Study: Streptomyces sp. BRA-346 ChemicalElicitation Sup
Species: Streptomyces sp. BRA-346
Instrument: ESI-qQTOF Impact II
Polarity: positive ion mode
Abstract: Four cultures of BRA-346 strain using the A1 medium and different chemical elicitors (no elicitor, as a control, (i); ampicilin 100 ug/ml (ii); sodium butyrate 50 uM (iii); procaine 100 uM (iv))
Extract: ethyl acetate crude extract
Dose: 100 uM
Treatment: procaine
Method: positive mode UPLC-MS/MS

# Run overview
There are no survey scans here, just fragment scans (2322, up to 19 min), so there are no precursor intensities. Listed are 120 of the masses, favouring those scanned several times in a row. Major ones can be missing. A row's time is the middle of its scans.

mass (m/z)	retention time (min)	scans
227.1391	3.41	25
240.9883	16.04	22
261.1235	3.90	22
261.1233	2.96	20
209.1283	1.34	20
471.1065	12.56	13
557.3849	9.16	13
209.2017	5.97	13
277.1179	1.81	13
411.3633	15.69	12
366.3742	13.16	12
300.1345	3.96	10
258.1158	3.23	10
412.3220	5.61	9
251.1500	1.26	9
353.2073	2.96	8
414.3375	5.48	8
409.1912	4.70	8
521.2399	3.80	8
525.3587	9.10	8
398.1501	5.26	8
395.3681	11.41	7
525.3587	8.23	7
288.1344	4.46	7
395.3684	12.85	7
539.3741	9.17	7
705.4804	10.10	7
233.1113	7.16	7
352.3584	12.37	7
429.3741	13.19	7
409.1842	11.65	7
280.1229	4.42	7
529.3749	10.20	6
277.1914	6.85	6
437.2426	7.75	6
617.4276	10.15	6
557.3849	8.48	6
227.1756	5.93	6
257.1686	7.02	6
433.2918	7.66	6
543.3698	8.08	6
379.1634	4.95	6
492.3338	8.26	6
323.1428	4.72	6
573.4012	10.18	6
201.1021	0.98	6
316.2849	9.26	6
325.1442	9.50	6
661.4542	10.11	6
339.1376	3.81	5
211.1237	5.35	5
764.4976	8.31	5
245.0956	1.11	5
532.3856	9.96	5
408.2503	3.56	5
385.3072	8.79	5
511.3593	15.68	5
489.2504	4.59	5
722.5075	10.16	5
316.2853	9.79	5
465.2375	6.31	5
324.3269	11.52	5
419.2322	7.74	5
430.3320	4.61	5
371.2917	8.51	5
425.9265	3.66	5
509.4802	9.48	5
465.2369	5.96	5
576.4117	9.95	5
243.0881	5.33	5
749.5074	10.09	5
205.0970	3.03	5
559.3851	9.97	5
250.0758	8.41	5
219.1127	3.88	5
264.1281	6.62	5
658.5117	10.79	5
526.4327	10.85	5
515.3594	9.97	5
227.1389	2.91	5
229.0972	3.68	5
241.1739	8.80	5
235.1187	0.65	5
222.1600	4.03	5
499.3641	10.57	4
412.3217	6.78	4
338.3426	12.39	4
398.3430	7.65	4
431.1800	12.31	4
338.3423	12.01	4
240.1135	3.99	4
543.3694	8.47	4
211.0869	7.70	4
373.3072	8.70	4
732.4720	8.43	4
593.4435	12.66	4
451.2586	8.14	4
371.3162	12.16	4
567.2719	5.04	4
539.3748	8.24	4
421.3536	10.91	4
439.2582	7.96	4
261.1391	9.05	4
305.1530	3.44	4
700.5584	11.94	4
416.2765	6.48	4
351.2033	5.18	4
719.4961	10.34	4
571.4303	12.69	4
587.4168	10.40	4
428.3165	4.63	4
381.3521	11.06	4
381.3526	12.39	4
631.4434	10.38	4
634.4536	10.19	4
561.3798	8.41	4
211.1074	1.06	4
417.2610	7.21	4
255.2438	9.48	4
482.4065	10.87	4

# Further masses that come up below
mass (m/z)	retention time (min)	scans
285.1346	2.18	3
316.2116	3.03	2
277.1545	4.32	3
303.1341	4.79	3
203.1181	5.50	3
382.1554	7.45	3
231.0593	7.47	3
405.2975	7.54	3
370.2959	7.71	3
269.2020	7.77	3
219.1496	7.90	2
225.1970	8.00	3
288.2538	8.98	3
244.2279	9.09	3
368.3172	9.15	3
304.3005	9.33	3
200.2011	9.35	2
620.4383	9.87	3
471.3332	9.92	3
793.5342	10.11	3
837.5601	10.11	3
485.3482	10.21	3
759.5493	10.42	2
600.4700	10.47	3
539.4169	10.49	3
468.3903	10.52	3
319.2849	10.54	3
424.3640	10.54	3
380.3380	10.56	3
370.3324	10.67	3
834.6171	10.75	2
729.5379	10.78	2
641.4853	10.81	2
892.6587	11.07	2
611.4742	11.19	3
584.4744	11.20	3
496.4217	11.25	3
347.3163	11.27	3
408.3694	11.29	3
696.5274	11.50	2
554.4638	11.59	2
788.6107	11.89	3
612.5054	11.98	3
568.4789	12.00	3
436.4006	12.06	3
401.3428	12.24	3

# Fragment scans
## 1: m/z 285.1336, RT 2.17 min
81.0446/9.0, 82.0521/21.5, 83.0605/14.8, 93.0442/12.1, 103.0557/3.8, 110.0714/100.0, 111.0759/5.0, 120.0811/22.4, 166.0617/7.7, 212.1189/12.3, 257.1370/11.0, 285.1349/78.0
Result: Likely CYCLO(-HIS-PHE), O=C1NC(Cc2cnc[nH]2)C(=O)NC1Cc1ccccc1 or a close isomer (C15H16N4O2, [M+H]+). Confidence 0.70. Class: Carboxylic acids and derivatives.
Peak formulas, by exact mass:
- 81.0446 = C4H5N2+
- 83.0605 = C4H7N2+
- 110.0714 = C5H8N3+
- 120.0811 = C8H10N+
- 166.0617 = C7H8N3O2+
- 212.1189 = C13H14N3+ loss of C2H3NO2
- 285.1349 = C15H17N4O2+ precursor

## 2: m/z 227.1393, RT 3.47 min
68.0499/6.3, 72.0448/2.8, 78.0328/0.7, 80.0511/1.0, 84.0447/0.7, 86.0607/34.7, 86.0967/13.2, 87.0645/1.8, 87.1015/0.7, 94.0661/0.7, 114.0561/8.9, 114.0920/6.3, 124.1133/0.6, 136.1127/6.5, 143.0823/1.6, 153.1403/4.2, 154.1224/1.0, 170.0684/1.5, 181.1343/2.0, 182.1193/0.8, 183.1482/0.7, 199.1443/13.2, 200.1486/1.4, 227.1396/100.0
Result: C11H18N2O3, seen as [M+H]+. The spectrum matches cyclo(L-Leu-L-4-Hyp), N1C(=O)C2CC(O)CN2C(=O)C1CC(C)C (MSI level 2). Stereochemistry is not determined. Belongs to Organic acids and derivatives / Carboxylic acids and derivatives.
Peak formulas, by exact mass:
- 68.0499 = C4H6N+
- 72.0448 = C3H6NO+
- 86.0607 = C4H8NO+
- 86.0967 = C5H12N+
- 114.0561 = C5H8NO2+
- 114.0920 = C6H12NO+
- 124.1133 = C8H14N+
- 136.1127 = C9H14N+ loss of C2H5NO3
- 143.0823 = C6H11N2O2+ loss of C5H8O
- 153.1403 = C9H17N2+ loss of C2H2O3
- 181.1343 = C10H17N2O+ loss of CH2O2
- 182.1193 = C10H16NO2+ loss of CH3NO
- 199.1443 = C10H19N2O2+ loss of CO
- 227.1396 = C11H19N2O3+ precursor

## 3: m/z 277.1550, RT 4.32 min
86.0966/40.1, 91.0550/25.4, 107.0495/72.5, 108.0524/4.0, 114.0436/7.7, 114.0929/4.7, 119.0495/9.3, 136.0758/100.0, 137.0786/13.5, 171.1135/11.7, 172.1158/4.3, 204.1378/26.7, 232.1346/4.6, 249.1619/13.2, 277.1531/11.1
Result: [M+H]+ of Cyclo(Tyr-Leu) (C15H20N2O3); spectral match. CC(C)CC1NC(=O)C(Cc2ccc(O)cc2)NC1=O No standard was run, so an isomer is possible. (Organic acids and derivatives / Carboxylic acids and derivatives).
Peak formulas, by exact mass:
- 86.0966 = C5H12N+
- 91.0550 = C7H7+
- 107.0495 = C7H7O+
- 114.0929 = C6H12NO+
- 119.0495 = C8H7O+
- 136.0758 = C8H10NO+
- 171.1135 = C8H15N2O2+
- 232.1346 = C14H18NO2+ loss of CH3NO
- 249.1619 = C14H21N2O2+ loss of CO
- 277.1531 = C15H21N2O3+ precursor

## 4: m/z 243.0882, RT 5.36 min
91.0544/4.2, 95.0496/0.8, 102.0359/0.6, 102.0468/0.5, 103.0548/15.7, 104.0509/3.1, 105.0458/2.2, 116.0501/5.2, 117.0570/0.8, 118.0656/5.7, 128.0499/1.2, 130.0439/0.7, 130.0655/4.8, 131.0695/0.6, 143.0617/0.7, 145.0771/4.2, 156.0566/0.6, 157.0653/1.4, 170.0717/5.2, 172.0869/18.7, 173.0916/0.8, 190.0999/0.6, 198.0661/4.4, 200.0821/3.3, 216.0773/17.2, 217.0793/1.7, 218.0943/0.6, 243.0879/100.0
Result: Neutral formula C12H10N4O2 ([M+H]+); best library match lumichrome, SMILES c12nc3cc(C)c(C)cc3nc1c(=O)[nH]c(=O)[nH]2. Class: Organoheterocyclic compounds > Pteridines and derivatives.
Peak formulas, by exact mass:
- 91.0544 = C7H7+
- 95.0496 = C6H7O+
- 103.0548 = C8H7+
- 104.0509 = C7H6N+
- 116.0501 = C8H6N+
- 118.0656 = C8H8N+
- 130.0655 = C9H8N+
- 143.0617 = C9H7N2+
- 145.0771 = C9H9N2+ loss of C3H2N2O2
- 170.0717 = C10H8N3+ loss of C2H3NO2
- 200.0821 = C11H10N3O+ loss of HNCO
- 216.0773 = C11H10N3O2+ loss of HCN
- 243.0879 = C12H11N4O2+ precursor

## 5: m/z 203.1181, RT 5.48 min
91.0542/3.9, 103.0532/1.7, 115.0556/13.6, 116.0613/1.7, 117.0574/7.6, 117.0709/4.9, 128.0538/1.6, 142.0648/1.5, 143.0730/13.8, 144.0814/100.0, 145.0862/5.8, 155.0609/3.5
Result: Level 2: N-Acetyltryptamine | C12H14N2O | [M+H]+ | CC(=O)NCCc1c[nH]c2ccccc12. (Organoheterocyclic compounds / Indoles and derivatives).
Peak formulas, by exact mass:
- 91.0542 = C7H7+
- 115.0556 = C9H7+ loss of C3H8N2O
- 117.0709 = C9H9+ loss of C3H6N2O
- 143.0730 = C10H9N+•
- 144.0814 = C10H10N+ from *CCc1c[nH]c2ccccc12
- 155.0609 = C10H7N2+

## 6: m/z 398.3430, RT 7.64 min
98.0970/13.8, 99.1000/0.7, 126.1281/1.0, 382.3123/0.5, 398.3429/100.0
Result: [M+H]+ of C27H43NO, probably Solanidine, CC1CCC2C(C)C3C(CC4C5CC=C6CC(O)CCC6(C)C5CCC43C)N2C1. Confidence 0.72. Class: Steroids and steroid derivatives.
Structure candidates for C27H43NO [M+H]+, most likely first:
- 72% Solanidine, CC1CCC2C(C)C3C(CC4C5CC=C6CC(O)CCC6(C)C5CCC43C)N2C1
- 10% CC1CCC2C(C)C3C(CC4C5CCC6=CC(O)CCC6(C)C5CCC43C)N2C1
- 5% Veralinine, CC1CCC(C(C)C2(C)CCC3C2=CCC2C3CC=C3CC(O)CCC32C)NC1
- 13% something else
Peak formulas, by exact mass:
- 98.0970 = C6H12N+
- 126.1281 = C8H16N+
- 398.3429 = C27H44NO+ precursor

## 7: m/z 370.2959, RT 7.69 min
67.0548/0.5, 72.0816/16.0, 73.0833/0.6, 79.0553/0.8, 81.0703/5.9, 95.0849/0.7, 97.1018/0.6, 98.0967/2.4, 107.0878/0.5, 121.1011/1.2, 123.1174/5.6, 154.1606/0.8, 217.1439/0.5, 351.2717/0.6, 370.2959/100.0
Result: [M+H]+, C21H39NO4, COC(=O)CCCCCCCCC(=O)OC1CC(C)(C)N(C)C(C)(C)C1, Methyl 1,2,2,6,6-pentamethyl-4-piperidinyl sebacate [level 2].
Peak formulas, by exact mass:
- 67.0548 = C5H7+
- 72.0816 = C4H10N+
- 79.0553 = C6H7+
- 81.0703 = C6H9+
- 98.0967 = C6H12N+
- 121.1011 = C9H13+
- 123.1174 = C9H15+
- 154.1606 = C10H20N+ from *C1CC(C)(C)N(C)C(C)(C)C1
- 370.2959 = C21H40NO4+ precursor

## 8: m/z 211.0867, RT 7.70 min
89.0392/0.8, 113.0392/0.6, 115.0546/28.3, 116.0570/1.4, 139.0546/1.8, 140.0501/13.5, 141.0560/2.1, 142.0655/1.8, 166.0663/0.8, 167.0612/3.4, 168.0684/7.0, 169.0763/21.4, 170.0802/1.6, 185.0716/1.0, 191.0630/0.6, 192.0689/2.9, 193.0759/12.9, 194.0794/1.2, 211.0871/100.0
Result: Tentatively 1-acetyl beta carboline, CC(=O)c1nccc2c1[nH]c1ccccc12 or a related isomer (C13H10N2O, [M+H]+). Confidence 0.58.
Structure candidates for C13H10N2O [M+H]+, most likely first:
- 48% 1-acetyl beta carboline, CC(=O)c1nccc2c1[nH]c1ccccc12
- 6% 1-(1H-perimidin-2-yl)ethanone, CC(=O)C1=Nc2cccc3cccc(c23)N1
- 3% 1-(9H-pyrido[3,4-b]indol-4-yl)ethanone, CC(=O)c1cncc2[nH]c3ccccc3c12
- 43% something else
Peak formulas, by exact mass:
- 115.0546 = C9H7+ loss of C4H4N2O
- 139.0546 = C11H7+ loss of C2H4N2O
- 140.0501 = C10H6N+ loss of C3H5NO
- 142.0655 = C10H8N+ loss of C3H3NO
- 167.0612 = C11H7N2+ loss of C2H4O
- 168.0684 = C11H8N2+•
- 169.0763 = C11H9N2+ loss of C2H2O
- 192.0689 = C13H8N2+•
- 211.0871 = C13H11N2O+ precursor

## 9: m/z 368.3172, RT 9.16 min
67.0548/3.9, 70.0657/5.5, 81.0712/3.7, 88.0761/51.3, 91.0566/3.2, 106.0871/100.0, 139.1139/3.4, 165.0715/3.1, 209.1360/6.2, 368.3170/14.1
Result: A weak lead: FA 18:2 amide of diethanolamine, C22H41NO3, [M+H]+. Confidence 0.69.
Peak formulas, by exact mass:
- 70.0657 = C4H8N+
- 88.0761 = C4H10NO+
- 106.0871 = C4H12NO2+
- 368.3170 = C22H42NO3+ precursor

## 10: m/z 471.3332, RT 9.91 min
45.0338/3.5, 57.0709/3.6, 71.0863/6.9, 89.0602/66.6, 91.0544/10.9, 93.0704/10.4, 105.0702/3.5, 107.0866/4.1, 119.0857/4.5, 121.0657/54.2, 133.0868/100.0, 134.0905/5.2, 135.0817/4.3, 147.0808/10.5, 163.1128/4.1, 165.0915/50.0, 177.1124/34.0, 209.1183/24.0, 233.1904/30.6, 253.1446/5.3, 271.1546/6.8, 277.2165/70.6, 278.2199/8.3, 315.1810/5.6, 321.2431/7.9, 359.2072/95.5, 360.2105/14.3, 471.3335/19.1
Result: [M+H]+ of C26H46O7, probably CC(C)(C)CC(C)(C)c1ccc(OCCOCCOCCOCCOCCOCCO)cc1. Confidence 0.70. Class: Benzene and substituted derivatives.
Structure candidates for C26H46O7 [M+H]+, most likely first:
- 70% CC(C)(C)CC(C)(C)c1ccc(OCCOCCOCCOCCOCCOCCO)cc1
- 30% something else
Peak formulas, by exact mass:
- 71.0863 = C5H11+ from *CC(C)(C)C
- 91.0544 = C7H7+
- 93.0704 = C7H9+
- 107.0866 = C8H11+
- 119.0857 = C9H11+
- 121.0657 = C8H9O+
- 135.0817 = C9H11O+
- 147.0808 = C10H11O+
- 163.1128 = C11H15O+
- 165.0915 = C10H13O2+
- 209.1183 = C12H17O3+
- 233.1904 = C16H25O+ from *CCOc1ccc(C(C)(C)CC(C)(C)C)cc1
- 253.1446 = C14H21O4+
- 271.1546 = C14H23O5+
- 315.1810 = C16H27O6+
- 321.2431 = C20H33O3+ from *CCOCCOCCOc1ccc(C(C)(C)CC(C)(C)C)cc1
- 359.2072 = C18H31O7+ from *c1ccc(OCCOCCOCCOCCOCCOCCO)cc1
- 471.3335 = C26H47O7+ precursor

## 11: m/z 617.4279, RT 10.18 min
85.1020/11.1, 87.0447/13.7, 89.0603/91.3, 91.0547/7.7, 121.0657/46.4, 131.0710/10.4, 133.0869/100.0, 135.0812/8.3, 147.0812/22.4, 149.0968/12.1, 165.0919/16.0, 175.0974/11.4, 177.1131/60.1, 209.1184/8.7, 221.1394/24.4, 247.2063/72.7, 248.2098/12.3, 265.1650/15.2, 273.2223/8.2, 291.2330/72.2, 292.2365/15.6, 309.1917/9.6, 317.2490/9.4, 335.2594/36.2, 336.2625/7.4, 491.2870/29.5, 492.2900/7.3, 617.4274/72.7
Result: [M+H]+ of C33H60O10. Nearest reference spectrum Nonoxynol-9, C(CO)OCCOCCOCCOCCOCCOCCOCCOCCOc1ccc(CCCCCCCCC)cc1; the fit is partial, so an isomer is as likely. (Phenol ethers).
Peak formulas, by exact mass:
- 121.0657 = C8H9O+
- 133.0869 = C6H13O3+
- 147.0812 = C10H11O+
- 149.0968 = C10H13O+
- 165.0919 = C10H13O2+
- 177.1131 = C8H17O4+
- 247.2063 = C17H27O+
- 273.2223 = C19H29O+
- 291.2330 = C19H31O2+
- 491.2870 = C24H43O10+
- 617.4274 = C33H61O10+ precursor

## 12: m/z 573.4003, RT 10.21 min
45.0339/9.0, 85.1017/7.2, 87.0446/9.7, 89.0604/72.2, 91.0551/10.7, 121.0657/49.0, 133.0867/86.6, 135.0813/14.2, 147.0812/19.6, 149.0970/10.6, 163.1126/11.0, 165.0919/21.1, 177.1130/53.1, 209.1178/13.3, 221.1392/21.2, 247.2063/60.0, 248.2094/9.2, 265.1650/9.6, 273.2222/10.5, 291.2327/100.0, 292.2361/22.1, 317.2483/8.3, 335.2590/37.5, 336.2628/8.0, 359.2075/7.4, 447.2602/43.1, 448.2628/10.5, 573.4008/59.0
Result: Tentatively CCCCCCCCCc1ccc(OCCOCCOCCOCCOCCOCCOCCOCCO)cc1 or a related isomer (C31H56O9, [M+H]+). Confidence 0.52. Class: Phenol ethers.
Structure candidates for C31H56O9 [M+H]+, most likely first:
- 25% CCCCCCCCCc1ccc(OCCOCCOCCOCCOCCOCCOCCOCCO)cc1
- 6% CCCCCCC(C)(C)c1ccc(OCCOCCOCCOCCOCCOCCOCCOCCO)cc1
- 3% CCC(C)CCC(CC)c1ccc(OCCOCCOCCOCCOCCOCCOCCOCCO)cc1
- 66% something else
Peak formulas, by exact mass:
- 45.0339 = C2H5O+
- 85.1017 = C6H13+
- 87.0446 = C4H7O2+
- 91.0551 = C7H7+
- 121.0657 = C8H9O+
- 135.0813 = C9H11O+
- 147.0812 = C10H11O+
- 149.0970 = C10H13O+
- 163.1126 = C11H15O+
- 165.0919 = C10H13O2+
- 209.1178 = C12H17O3+
- 247.2063 = C17H27O+
- 273.2222 = C19H29O+
- 291.2327 = C19H31O2+
- 335.2590 = C21H35O3+
- 359.2075 = C18H31O7+
- 447.2602 = C22H39O9+
- 573.4008 = C31H57O9+ precursor

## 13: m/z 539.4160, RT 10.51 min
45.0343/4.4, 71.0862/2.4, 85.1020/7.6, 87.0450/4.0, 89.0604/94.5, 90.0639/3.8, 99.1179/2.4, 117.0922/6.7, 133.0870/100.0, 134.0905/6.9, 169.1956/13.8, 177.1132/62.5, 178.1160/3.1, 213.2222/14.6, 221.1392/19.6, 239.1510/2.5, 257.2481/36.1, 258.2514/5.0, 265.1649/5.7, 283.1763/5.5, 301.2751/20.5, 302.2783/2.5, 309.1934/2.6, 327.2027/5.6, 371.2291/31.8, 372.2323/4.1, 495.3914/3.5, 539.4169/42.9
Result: Tentatively Octaethylene glycol monododecyl ether, CCCCCCCCCCCCOCCOCCOCCOCCOCCOCCOCCOCCO or a related isomer (C28H58O9, [M+H]+). Confidence 0.51. Class: Organooxygen compounds.
Peak formulas, by exact mass:
- 45.0343 = C2H5O+
- 85.1020 = C6H13+
- 87.0450 = C4H7O2+
- 89.0604 = C4H9O2+
- 117.0922 = C6H13O2+
- 133.0870 = C6H13O3+
- 169.1956 = C12H25+
- 177.1132 = C8H17O4+
- 213.2222 = C14H29O+
- 221.1392 = C10H21O5+
- 257.2481 = C16H33O2+
- 283.1763 = C12H27O7+
- 301.2751 = C18H37O3+
- 327.2027 = C14H31O8+
- 371.2291 = C16H35O9+
- 539.4169 = C28H59O9+ precursor

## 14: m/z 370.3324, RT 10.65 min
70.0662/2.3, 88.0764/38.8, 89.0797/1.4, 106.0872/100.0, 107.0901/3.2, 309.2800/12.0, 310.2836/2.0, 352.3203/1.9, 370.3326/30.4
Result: Tentative: FA 18:1 amide of diethanolamine (C22H43NO3, [M+H]+). Double-bond position and branching are not determined. (N-acyl amide).
Peak formulas, by exact mass:
- 70.0662 = C4H8N+
- 88.0764 = C4H10NO+
- 106.0872 = C4H12NO2+
- 309.2800 = C20H37O2+ loss of C2H7NO
- 370.3326 = C22H44NO3+ precursor

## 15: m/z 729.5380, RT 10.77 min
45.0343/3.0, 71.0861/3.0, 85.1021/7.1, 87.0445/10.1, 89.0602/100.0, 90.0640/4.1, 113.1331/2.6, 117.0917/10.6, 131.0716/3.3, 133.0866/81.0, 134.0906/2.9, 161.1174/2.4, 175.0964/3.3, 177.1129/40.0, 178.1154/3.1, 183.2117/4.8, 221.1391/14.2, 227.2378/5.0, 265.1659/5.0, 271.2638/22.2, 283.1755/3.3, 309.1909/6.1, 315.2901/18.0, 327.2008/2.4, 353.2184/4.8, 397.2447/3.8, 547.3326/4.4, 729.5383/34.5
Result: Tentatively CCCCCCCCCCCCCOCCOCCOCCOCCOCCOCCOCCOCCOCCOCCOCCOCCO or a related isomer (C37H76O13, [M+H]+). Confidence 0.51. Class: Organooxygen compounds.
Structure candidates for C37H76O13 [M+H]+, most likely first:
- 36% CCCCCCCCCCCCCOCCOCCOCCOCCOCCOCCOCCOCCOCCOCCOCCOCCO
- 6% CC(C)CCCCCCCCCCOCCOCCOCCOCCOCCOCCOCCOCCOCCOCCOCCOCCO
- 5% CCCCCCC(CCCCC)COCCOCCOCCOCCOCCOCCOCCOCCOCCOCCOCCOCCO
- 4% CCCCCCCC(CCCCC)OCCOCCOCCOCCOCCOCCOCCOCCOCCOCCOCCOCCO
- 49% something else
Peak formulas, by exact mass:
- 85.1021 = C6H13+
- 87.0445 = C4H7O2+
- 89.0602 = C4H9O2+
- 117.0917 = C6H13O2+
- 133.0866 = C6H13O3+
- 177.1129 = C8H17O4+
- 183.2117 = C13H27+
- 221.1391 = C10H21O5+
- 227.2378 = C15H31O+
- 265.1659 = C12H25O6+
- 271.2638 = C17H35O2+
- 315.2901 = C19H39O3+
- 353.2184 = C16H33O8+
- 729.5383 = C37H77O13+ precursor

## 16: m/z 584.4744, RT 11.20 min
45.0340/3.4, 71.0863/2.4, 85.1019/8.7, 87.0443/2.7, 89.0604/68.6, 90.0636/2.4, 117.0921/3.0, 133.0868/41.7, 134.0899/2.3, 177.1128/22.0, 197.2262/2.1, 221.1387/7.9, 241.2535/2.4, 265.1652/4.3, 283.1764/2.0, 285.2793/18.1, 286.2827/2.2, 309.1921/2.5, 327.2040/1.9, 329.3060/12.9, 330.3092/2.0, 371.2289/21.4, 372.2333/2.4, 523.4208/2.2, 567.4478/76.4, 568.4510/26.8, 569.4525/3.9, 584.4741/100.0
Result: Tentatively CCCCCCCCCCCCCCOCCOCCOCCOCCOCCOCCOCCOCCO or a related isomer (C30H62O9, [M+NH4]+). Confidence 0.62. Class: Organooxygen compounds.
Peak formulas, by exact mass:
- 45.0340 = C2H5O+
- 85.1019 = C6H13+
- 89.0604 = C4H9O2+
- 133.0868 = C6H13O3+
- 177.1128 = C8H17O4+
- 221.1387 = C10H21O5+
- 265.1652 = C12H25O6+
- 371.2289 = C16H35O9+
- 567.4478 = C30H63O9+ loss of NH3
- 584.4741 = C30H66NO9+ precursor

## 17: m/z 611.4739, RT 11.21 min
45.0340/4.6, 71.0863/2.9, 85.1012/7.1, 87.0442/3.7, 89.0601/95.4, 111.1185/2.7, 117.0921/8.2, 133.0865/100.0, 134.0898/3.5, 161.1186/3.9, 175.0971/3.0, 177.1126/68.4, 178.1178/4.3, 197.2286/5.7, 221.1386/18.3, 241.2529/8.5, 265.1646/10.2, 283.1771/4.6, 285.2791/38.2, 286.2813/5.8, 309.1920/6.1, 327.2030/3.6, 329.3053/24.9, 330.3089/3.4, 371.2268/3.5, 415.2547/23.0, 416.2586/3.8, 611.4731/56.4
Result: Likely CCCCCCCCCCCCCCOCCOCCOCCOCCOCCOCCOCCOCCOCCO or a close isomer (C32H66O10, [M+H]+). Confidence 0.72. Class: Organooxygen compounds.
Peak formulas, by exact mass:
- 45.0340 = C2H5O+
- 85.1012 = C6H13+
- 89.0601 = C4H9O2+
- 117.0921 = C6H13O2+
- 133.0865 = C6H13O3+
- 177.1126 = C8H17O4+
- 283.1771 = C12H27O7+
- 309.1920 = C14H29O7+
- 415.2547 = C18H39O10+
- 611.4731 = C32H67O10+ precursor

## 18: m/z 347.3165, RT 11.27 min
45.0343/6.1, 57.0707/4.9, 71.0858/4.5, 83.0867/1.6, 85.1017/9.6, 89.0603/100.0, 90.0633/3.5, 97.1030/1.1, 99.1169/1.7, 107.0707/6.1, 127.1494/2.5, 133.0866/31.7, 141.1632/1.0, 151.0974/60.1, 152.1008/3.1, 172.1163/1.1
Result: Likely 2-[2-(2-tetradecoxyethoxy)ethoxy]ethanol, CCCCCCCCCCCCCCOCCOCCOCCO or a close isomer (C20H42O4, [M+H]+). Confidence 0.74. Class: Organooxygen compounds.
Peak formulas, by exact mass:
- 45.0343 = C2H5O+
- 57.0707 = C4H9+
- 71.0858 = C5H11+
- 85.1017 = C6H13+
- 107.0707 = C4H11O3+
- 151.0974 = C6H15O4+

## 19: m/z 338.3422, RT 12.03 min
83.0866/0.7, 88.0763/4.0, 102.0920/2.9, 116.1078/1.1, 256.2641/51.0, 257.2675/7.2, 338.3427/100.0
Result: Likely N-cyclohexylhexadecanamide, CCCCCCCCCCCCCCCC(=O)NC1CCCCC1 or a close isomer (C22H43NO, [M+H]+). Confidence 0.75. Class: Fatty Acyls.
Peak formulas, by exact mass:
- 88.0763 = C4H10NO+
- 102.0920 = C5H12NO+
- 256.2641 = C16H34NO+ loss of C6H10
- 338.3427 = C22H44NO+ precursor

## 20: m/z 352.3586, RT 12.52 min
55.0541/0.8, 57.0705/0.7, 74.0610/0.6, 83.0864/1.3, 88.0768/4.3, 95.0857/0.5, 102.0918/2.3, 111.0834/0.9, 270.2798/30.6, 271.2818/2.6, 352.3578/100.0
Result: Tentatively N-cyclohexylheptadecanamide, CCCCCCCCCCCCCCCCC(=O)NC1CCCCC1 or a related isomer (C23H45NO, [M+H]+). Confidence 0.68.
Peak formulas, by exact mass:
- 83.0864 = C6H11+
- 88.0768 = C4H10NO+
- 102.0918 = C5H12NO+
- 270.2798 = C17H36NO+ loss of C6H10
- 352.3578 = C23H46NO+ precursor

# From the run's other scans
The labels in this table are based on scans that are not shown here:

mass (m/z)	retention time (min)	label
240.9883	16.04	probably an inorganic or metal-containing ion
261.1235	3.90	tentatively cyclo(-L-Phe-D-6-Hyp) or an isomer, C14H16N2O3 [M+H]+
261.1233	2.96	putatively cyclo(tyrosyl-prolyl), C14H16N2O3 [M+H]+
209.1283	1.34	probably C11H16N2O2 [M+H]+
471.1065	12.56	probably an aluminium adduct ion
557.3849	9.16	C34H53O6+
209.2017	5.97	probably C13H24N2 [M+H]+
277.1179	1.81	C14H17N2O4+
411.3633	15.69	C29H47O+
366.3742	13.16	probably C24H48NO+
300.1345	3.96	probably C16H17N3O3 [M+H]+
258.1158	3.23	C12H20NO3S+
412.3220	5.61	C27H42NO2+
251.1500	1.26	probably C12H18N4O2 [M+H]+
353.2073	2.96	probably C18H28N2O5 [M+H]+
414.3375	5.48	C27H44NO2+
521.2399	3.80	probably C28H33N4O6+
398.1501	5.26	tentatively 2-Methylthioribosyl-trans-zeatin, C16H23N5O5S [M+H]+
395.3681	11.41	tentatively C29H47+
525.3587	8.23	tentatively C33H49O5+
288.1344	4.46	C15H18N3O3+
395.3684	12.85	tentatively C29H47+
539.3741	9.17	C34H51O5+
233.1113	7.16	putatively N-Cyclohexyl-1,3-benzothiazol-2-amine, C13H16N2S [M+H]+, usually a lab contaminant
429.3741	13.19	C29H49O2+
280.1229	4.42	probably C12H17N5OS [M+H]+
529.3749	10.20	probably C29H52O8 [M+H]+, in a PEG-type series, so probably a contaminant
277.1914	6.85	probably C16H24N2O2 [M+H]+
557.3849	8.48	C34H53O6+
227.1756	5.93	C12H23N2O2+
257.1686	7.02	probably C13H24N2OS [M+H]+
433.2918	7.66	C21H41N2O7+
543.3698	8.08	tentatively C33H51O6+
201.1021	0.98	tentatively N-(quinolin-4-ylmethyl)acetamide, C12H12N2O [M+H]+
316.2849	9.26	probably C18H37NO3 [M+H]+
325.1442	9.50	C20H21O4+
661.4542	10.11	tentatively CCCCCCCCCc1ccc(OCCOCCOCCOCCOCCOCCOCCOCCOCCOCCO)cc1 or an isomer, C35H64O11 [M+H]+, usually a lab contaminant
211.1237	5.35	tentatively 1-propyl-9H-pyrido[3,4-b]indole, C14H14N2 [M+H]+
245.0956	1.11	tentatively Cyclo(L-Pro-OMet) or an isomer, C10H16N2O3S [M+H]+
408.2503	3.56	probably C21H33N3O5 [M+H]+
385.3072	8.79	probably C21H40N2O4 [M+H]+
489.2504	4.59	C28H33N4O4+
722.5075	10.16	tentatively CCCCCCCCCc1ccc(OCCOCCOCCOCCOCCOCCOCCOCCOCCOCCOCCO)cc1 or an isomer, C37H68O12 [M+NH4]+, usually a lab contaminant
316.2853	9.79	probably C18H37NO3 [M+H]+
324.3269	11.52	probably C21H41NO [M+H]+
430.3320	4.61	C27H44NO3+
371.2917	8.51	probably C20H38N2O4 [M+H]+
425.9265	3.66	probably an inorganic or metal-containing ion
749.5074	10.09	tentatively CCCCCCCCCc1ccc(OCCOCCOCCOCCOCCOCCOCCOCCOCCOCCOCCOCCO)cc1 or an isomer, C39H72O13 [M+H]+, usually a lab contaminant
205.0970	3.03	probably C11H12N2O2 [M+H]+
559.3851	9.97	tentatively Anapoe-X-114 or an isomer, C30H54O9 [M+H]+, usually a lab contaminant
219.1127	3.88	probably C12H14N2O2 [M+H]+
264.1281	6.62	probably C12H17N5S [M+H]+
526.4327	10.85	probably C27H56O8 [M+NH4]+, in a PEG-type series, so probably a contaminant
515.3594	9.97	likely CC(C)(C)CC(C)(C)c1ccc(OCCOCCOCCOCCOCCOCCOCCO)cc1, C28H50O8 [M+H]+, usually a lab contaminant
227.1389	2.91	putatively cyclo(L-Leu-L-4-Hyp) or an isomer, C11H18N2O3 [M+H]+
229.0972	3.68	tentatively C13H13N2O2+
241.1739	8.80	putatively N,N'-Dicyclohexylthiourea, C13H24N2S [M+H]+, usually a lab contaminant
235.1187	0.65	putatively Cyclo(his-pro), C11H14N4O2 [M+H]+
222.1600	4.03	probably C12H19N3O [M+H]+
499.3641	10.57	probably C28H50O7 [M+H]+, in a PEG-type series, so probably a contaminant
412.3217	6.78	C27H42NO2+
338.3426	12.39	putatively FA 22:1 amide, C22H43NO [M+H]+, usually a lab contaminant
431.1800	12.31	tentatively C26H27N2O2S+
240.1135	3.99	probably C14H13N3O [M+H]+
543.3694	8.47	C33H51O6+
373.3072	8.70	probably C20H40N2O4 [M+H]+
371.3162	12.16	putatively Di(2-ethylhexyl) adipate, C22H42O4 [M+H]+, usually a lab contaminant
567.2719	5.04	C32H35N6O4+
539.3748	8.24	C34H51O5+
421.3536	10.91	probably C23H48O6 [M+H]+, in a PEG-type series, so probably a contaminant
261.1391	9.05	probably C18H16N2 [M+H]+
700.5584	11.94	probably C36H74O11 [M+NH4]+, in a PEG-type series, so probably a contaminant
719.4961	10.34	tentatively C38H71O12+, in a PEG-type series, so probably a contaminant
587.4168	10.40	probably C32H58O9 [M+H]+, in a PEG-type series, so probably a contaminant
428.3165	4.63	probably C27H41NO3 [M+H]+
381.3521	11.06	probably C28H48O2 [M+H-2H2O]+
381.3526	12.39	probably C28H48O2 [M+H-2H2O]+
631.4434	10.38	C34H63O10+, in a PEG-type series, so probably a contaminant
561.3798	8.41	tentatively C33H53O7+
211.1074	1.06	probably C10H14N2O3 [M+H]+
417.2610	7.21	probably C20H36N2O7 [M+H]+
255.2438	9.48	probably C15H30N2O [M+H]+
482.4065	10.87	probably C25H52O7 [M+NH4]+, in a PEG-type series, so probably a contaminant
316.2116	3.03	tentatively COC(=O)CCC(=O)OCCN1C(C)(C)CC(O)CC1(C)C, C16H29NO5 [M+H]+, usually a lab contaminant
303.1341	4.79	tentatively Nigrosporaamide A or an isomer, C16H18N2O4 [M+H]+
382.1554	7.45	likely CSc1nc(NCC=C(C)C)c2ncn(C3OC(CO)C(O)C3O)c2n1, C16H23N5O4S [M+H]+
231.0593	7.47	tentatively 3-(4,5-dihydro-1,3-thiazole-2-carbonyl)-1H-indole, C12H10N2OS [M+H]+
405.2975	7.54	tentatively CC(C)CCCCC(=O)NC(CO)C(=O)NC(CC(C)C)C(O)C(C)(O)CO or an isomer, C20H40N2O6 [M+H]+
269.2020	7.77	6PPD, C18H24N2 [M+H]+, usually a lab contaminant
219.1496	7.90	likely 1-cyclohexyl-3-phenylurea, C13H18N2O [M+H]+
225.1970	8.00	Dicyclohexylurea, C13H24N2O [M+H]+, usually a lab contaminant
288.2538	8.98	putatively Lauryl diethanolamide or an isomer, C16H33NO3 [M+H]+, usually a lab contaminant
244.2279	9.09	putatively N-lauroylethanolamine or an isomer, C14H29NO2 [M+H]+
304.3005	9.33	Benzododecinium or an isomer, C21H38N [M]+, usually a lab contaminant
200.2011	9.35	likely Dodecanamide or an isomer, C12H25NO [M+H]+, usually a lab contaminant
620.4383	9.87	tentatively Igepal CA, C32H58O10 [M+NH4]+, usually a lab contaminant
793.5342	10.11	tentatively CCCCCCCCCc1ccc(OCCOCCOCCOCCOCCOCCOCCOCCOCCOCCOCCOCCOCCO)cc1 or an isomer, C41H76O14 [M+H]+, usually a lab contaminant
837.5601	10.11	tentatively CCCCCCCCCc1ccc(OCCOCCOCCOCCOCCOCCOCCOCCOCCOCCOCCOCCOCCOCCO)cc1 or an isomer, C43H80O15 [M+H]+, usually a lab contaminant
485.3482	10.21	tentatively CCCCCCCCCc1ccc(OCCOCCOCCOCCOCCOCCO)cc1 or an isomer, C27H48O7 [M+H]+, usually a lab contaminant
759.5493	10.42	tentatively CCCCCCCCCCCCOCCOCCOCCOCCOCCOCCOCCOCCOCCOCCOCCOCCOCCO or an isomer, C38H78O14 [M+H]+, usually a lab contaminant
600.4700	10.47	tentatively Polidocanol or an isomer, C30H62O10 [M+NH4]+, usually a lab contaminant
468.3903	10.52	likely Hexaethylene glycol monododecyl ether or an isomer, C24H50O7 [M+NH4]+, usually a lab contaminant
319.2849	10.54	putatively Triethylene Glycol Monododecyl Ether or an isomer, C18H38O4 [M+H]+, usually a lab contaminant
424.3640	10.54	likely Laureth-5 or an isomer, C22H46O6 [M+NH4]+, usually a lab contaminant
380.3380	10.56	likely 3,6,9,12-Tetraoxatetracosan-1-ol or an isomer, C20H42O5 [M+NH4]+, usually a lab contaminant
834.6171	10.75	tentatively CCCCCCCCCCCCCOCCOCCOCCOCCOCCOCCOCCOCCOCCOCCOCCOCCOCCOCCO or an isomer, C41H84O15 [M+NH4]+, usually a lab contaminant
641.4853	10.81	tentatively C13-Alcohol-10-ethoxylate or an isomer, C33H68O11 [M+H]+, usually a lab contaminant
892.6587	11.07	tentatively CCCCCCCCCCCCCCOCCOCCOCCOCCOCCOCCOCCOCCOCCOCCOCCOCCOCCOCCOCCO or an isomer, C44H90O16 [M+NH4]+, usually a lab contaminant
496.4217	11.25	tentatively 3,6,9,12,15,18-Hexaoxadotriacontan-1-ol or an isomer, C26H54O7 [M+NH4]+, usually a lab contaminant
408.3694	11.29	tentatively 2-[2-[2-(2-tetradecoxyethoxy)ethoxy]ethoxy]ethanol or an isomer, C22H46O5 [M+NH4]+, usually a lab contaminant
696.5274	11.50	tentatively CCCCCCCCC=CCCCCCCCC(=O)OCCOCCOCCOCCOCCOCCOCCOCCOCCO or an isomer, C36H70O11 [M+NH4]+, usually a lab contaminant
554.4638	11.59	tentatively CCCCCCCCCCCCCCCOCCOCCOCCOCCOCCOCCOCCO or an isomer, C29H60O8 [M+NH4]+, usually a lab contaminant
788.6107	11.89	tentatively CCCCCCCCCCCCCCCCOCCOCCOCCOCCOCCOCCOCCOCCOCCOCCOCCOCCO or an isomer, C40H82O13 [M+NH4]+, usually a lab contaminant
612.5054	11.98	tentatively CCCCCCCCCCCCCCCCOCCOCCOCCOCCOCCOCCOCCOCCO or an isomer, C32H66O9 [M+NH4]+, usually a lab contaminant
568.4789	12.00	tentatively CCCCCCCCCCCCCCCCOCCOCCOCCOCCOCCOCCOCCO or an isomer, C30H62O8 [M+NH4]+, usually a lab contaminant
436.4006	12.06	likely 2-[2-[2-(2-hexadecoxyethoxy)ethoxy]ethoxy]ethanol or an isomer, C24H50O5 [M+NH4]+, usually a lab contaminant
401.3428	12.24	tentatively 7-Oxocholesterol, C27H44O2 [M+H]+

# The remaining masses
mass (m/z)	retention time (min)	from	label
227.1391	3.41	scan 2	putatively cyclo(L-Leu-L-4-Hyp) or an isomer, C11H18N2O3 [M+H]+
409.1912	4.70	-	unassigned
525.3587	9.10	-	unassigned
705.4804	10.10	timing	probably [M+H]+ of the molecule that gives 722.5075 (C37H68O12), usually a lab contaminant
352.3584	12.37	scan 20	tentatively N-cyclohexylheptadecanamide or an isomer, C23H45NO [M+H]+
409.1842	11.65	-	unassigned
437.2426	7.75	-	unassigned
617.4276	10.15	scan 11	tentatively Nonoxynol-9 or an isomer, C33H60O10 [M+H]+, usually a lab contaminant
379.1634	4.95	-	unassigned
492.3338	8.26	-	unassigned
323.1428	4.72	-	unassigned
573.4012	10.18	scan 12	tentatively CCCCCCCCCc1ccc(OCCOCCOCCOCCOCCOCCOCCOCCO)cc1 or an isomer, C31H56O9 [M+H]+, usually a lab contaminant
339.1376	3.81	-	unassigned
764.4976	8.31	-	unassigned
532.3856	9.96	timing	probably [M+NH4]+ of the molecule that gives 515.3594 (C28H50O8), usually a lab contaminant
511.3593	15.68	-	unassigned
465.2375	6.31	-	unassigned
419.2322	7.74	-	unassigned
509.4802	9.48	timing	probably [2M+H]+ of the molecule that gives 255.2438 (C15H30N2O)
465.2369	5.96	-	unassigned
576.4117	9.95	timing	probably [M+NH4]+ of the molecule that gives 559.3851 (tentatively Anapoe-X-114 or an isomer), usually a lab contaminant
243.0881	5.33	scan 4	putatively lumichrome, C12H10N4O2 [M+H]+
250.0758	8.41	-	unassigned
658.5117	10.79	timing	probably [M+NH4]+ of the molecule that gives 641.4853 (tentatively C13-Alcohol-10-ethoxylate or an isomer), usually a lab contaminant
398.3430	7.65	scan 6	likely Solanidine, C27H43NO [M+H]+
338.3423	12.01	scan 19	likely N-cyclohexylhexadecanamide or an isomer, C22H43NO [M+H]+, usually a lab contaminant
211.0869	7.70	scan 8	tentatively 1-acetyl beta carboline or an isomer, C13H10N2O [M+H]+
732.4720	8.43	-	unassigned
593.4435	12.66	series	likely an ethoxylated polymer, one of a series with steps of C2H4O
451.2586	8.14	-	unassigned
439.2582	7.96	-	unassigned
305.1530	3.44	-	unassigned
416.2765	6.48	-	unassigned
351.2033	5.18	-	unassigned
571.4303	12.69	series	likely an ethoxylated polymer, one of a series with steps of C2H4O
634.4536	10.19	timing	probably [M+NH4]+ of the molecule that gives 617.4276 (tentatively Nonoxynol-9 or an isomer), usually a lab contaminant
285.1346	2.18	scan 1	likely CYCLO(-HIS-PHE) or an isomer, C15H16N4O2 [M+H]+
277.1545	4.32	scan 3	putatively Cyclo(Tyr-Leu) or an isomer, C15H20N2O3 [M+H]+
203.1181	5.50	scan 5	putatively N-Acetyltryptamine, C12H14N2O [M+H]+
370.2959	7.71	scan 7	putatively Methyl 1,2,2,6,6-pentamethyl-4-piperidinyl sebacate, C21H39NO4 [M+H]+, usually a lab contaminant
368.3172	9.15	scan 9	tentatively FA 18:2 amide of diethanolamine, C22H41NO3 [M+H]+, usually a lab contaminant
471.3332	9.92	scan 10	likely CC(C)(C)CC(C)(C)c1ccc(OCCOCCOCCOCCOCCOCCO)cc1, C26H46O7 [M+H]+, usually a lab contaminant
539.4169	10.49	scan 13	tentatively Octaethylene glycol monododecyl ether or an isomer, C28H58O9 [M+H]+, usually a lab contaminant
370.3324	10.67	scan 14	tentatively FA 18:1 amide of diethanolamine or an isomer, C22H43NO3 [M+H]+, usually a lab contaminant
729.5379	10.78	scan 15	tentatively CCCCCCCCCCCCCOCCOCCOCCOCCOCCOCCOCCOCCOCCOCCOCCOCCO or an isomer, C37H76O13 [M+H]+, usually a lab contaminant
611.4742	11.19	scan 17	likely CCCCCCCCCCCCCCOCCOCCOCCOCCOCCOCCOCCOCCOCCO or an isomer, C32H66O10 [M+H]+, usually a lab contaminant
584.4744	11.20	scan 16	tentatively CCCCCCCCCCCCCCOCCOCCOCCOCCOCCOCCOCCOCCO or an isomer, C30H62O9 [M+NH4]+, usually a lab contaminant
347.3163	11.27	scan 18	likely 2-[2-(2-tetradecoxyethoxy)ethoxy]ethanol or an isomer, C20H42O4 [M+H]+, usually a lab contaminant

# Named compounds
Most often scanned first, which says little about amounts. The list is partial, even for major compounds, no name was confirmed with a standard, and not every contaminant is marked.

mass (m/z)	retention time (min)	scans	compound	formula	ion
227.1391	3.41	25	putatively cyclo(L-Leu-L-4-Hyp) or an isomer	C11H18N2O3	[M+H]+
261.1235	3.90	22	tentatively cyclo(-L-Phe-D-6-Hyp) or an isomer	C14H16N2O3	[M+H]+
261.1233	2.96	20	putatively cyclo(tyrosyl-prolyl)	C14H16N2O3	[M+H]+
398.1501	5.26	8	tentatively 2-Methylthioribosyl-trans-zeatin	C16H23N5O5S	[M+H]+
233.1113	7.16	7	putatively N-Cyclohexyl-1,3-benzothiazol-2-amine, usually a lab contaminant	C13H16N2S	[M+H]+
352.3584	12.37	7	tentatively N-cyclohexylheptadecanamide or an isomer	C23H45NO	[M+H]+
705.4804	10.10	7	tentatively CCCCCCCCCc1ccc(OCCOCCOCCOCCOCCOCCOCCOCCOCCOCCOCCO)cc1 or an isomer, usually a lab contaminant	C37H68O12	probably [M+H]+
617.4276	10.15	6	tentatively Nonoxynol-9 or an isomer, usually a lab contaminant	C33H60O10	[M+H]+
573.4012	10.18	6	tentatively CCCCCCCCCc1ccc(OCCOCCOCCOCCOCCOCCOCCOCCO)cc1 or an isomer, usually a lab contaminant	C31H56O9	[M+H]+
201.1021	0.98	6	tentatively N-(quinolin-4-ylmethyl)acetamide	C12H12N2O	[M+H]+
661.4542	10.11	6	tentatively CCCCCCCCCc1ccc(OCCOCCOCCOCCOCCOCCOCCOCCOCCOCCO)cc1 or an isomer, usually a lab contaminant	C35H64O11	[M+H]+
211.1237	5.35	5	tentatively 1-propyl-9H-pyrido[3,4-b]indole	C14H14N2	[M+H]+
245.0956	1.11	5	tentatively Cyclo(L-Pro-OMet) or an isomer	C10H16N2O3S	[M+H]+
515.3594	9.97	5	likely CC(C)(C)CC(C)(C)c1ccc(OCCOCCOCCOCCOCCOCCOCCO)cc1, usually a lab contaminant	C28H50O8	[M+H]+
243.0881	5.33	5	putatively lumichrome	C12H10N4O2	[M+H]+
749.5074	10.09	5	tentatively CCCCCCCCCc1ccc(OCCOCCOCCOCCOCCOCCOCCOCCOCCOCCOCCOCCO)cc1 or an isomer, usually a lab contaminant	C39H72O13	[M+H]+
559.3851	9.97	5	tentatively Anapoe-X-114 or an isomer, usually a lab contaminant	C30H54O9	[M+H]+
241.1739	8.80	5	putatively N,N'-Dicyclohexylthiourea, usually a lab contaminant	C13H24N2S	[M+H]+
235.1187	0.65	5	putatively Cyclo(his-pro)	C11H14N4O2	[M+H]+
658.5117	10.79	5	tentatively C13-Alcohol-10-ethoxylate or an isomer, usually a lab contaminant	C33H68O11	probably [M+NH4]+
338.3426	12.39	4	putatively FA 22:1 amide, usually a lab contaminant	C22H43NO	[M+H]+
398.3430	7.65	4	likely Solanidine	C27H43NO	[M+H]+
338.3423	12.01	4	likely N-cyclohexylhexadecanamide or an isomer, usually a lab contaminant	C22H43NO	[M+H]+
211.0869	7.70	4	tentatively 1-acetyl beta carboline or an isomer	C13H10N2O	[M+H]+
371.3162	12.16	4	putatively Di(2-ethylhexyl) adipate, usually a lab contaminant	C22H42O4	[M+H]+
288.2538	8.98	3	putatively Lauryl diethanolamide or an isomer, usually a lab contaminant	C16H33NO3	[M+H]+
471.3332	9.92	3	likely CC(C)(C)CC(C)(C)c1ccc(OCCOCCOCCOCCOCCOCCO)cc1, usually a lab contaminant	C26H46O7	[M+H]+
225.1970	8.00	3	Dicyclohexylurea, usually a lab contaminant	C13H24N2O	[M+H]+
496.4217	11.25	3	tentatively 3,6,9,12,15,18-Hexaoxadotriacontan-1-ol or an isomer, usually a lab contaminant	C26H54O7	[M+NH4]+
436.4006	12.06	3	likely 2-[2-[2-(2-hexadecoxyethoxy)ethoxy]ethoxy]ethanol or an isomer, usually a lab contaminant	C24H50O5	[M+NH4]+
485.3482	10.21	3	tentatively CCCCCCCCCc1ccc(OCCOCCOCCOCCOCCOCCO)cc1 or an isomer, usually a lab contaminant	C27H48O7	[M+H]+
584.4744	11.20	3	tentatively CCCCCCCCCCCCCCOCCOCCOCCOCCOCCOCCOCCOCCO or an isomer, usually a lab contaminant	C30H62O9	[M+NH4]+
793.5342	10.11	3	tentatively CCCCCCCCCc1ccc(OCCOCCOCCOCCOCCOCCOCCOCCOCCOCCOCCOCCOCCO)cc1 or an isomer, usually a lab contaminant	C41H76O14	[M+H]+
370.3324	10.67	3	tentatively FA 18:1 amide of diethanolamine or an isomer, usually a lab contaminant	C22H43NO3	[M+H]+
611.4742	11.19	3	likely CCCCCCCCCCCCCCOCCOCCOCCOCCOCCOCCOCCOCCOCCO or an isomer, usually a lab contaminant	C32H66O10	[M+H]+
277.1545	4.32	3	putatively Cyclo(Tyr-Leu) or an isomer	C15H20N2O3	[M+H]+
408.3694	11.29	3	tentatively 2-[2-[2-(2-tetradecoxyethoxy)ethoxy]ethoxy]ethanol or an isomer, usually a lab contaminant	C22H46O5	[M+NH4]+
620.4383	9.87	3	tentatively Igepal CA, usually a lab contaminant	C32H58O10	[M+NH4]+
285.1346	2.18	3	likely CYCLO(-HIS-PHE) or an isomer	C15H16N4O2	[M+H]+
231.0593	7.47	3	tentatively 3-(4,5-dihydro-1,3-thiazole-2-carbonyl)-1H-indole	C12H10N2OS	[M+H]+
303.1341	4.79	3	tentatively Nigrosporaamide A or an isomer	C16H18N2O4	[M+H]+
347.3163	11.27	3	likely 2-[2-(2-tetradecoxyethoxy)ethoxy]ethanol or an isomer, usually a lab contaminant	C20H42O4	[M+H]+
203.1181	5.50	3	putatively N-Acetyltryptamine	C12H14N2O	[M+H]+
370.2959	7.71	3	putatively Methyl 1,2,2,6,6-pentamethyl-4-piperidinyl sebacate, usually a lab contaminant	C21H39NO4	[M+H]+
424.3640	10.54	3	likely Laureth-5 or an isomer, usually a lab contaminant	C22H46O6	[M+NH4]+
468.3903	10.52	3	likely Hexaethylene glycol monododecyl ether or an isomer, usually a lab contaminant	C24H50O7	[M+NH4]+
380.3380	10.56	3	likely 3,6,9,12-Tetraoxatetracosan-1-ol or an isomer, usually a lab contaminant	C20H42O5	[M+NH4]+
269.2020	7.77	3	6PPD, usually a lab contaminant	C18H24N2	[M+H]+
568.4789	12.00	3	tentatively CCCCCCCCCCCCCCCCOCCOCCOCCOCCOCCOCCOCCO or an isomer, usually a lab contaminant	C30H62O8	[M+NH4]+
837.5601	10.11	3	tentatively CCCCCCCCCc1ccc(OCCOCCOCCOCCOCCOCCOCCOCCOCCOCCOCCOCCOCCOCCO)cc1 or an isomer, usually a lab contaminant	C43H80O15	[M+H]+
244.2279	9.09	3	putatively N-lauroylethanolamine or an isomer	C14H29NO2	[M+H]+
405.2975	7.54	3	tentatively CC(C)CCCCC(=O)NC(CO)C(=O)NC(CC(C)C)C(O)C(C)(O)CO or an isomer	C20H40N2O6	[M+H]+
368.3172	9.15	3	tentatively FA 18:2 amide of diethanolamine, usually a lab contaminant	C22H41NO3	[M+H]+
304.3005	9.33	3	Benzododecinium or an isomer, usually a lab contaminant	C21H38N	[M]+
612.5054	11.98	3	tentatively CCCCCCCCCCCCCCCCOCCOCCOCCOCCOCCOCCOCCOCCO or an isomer, usually a lab contaminant	C32H66O9	[M+NH4]+
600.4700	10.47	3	tentatively Polidocanol or an isomer, usually a lab contaminant	C30H62O10	[M+NH4]+
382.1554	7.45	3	likely CSc1nc(NCC=C(C)C)c2ncn(C3OC(CO)C(O)C3O)c2n1	C16H23N5O4S	[M+H]+
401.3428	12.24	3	tentatively 7-Oxocholesterol	C27H44O2	[M+H]+
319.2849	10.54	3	putatively Triethylene Glycol Monododecyl Ether or an isomer, usually a lab contaminant	C18H38O4	[M+H]+
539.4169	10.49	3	tentatively Octaethylene glycol monododecyl ether or an isomer, usually a lab contaminant	C28H58O9	[M+H]+
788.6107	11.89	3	tentatively CCCCCCCCCCCCCCCCOCCOCCOCCOCCOCCOCCOCCOCCOCCOCCOCCOCCO or an isomer, usually a lab contaminant	C40H82O13	[M+NH4]+
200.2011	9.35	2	likely Dodecanamide or an isomer, usually a lab contaminant	C12H25NO	[M+H]+
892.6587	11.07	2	tentatively CCCCCCCCCCCCCCOCCOCCOCCOCCOCCOCCOCCOCCOCCOCCOCCOCCOCCOCCOCCO or an isomer, usually a lab contaminant	C44H90O16	[M+NH4]+
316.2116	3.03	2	tentatively COC(=O)CCC(=O)OCCN1C(C)(C)CC(O)CC1(C)C, usually a lab contaminant	C16H29NO5	[M+H]+
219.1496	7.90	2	likely 1-cyclohexyl-3-phenylurea	C13H18N2O	[M+H]+
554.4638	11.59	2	tentatively CCCCCCCCCCCCCCCOCCOCCOCCOCCOCCOCCOCCO or an isomer, usually a lab contaminant	C29H60O8	[M+NH4]+
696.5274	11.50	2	tentatively CCCCCCCCC=CCCCCCCCC(=O)OCCOCCOCCOCCOCCOCCOCCOCCOCCO or an isomer, usually a lab contaminant	C36H70O11	[M+NH4]+
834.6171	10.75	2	tentatively CCCCCCCCCCCCCOCCOCCOCCOCCOCCOCCOCCOCCOCCOCCOCCOCCOCCOCCO or an isomer, usually a lab contaminant	C41H84O15	[M+NH4]+
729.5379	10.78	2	tentatively CCCCCCCCCCCCCOCCOCCOCCOCCOCCOCCOCCOCCOCCOCCOCCOCCO or an isomer, usually a lab contaminant	C37H76O13	[M+H]+
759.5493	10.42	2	tentatively CCCCCCCCCCCCOCCOCCOCCOCCOCCOCCOCCOCCOCCOCCOCCOCCOCCO or an isomer, usually a lab contaminant	C38H78O14	[M+H]+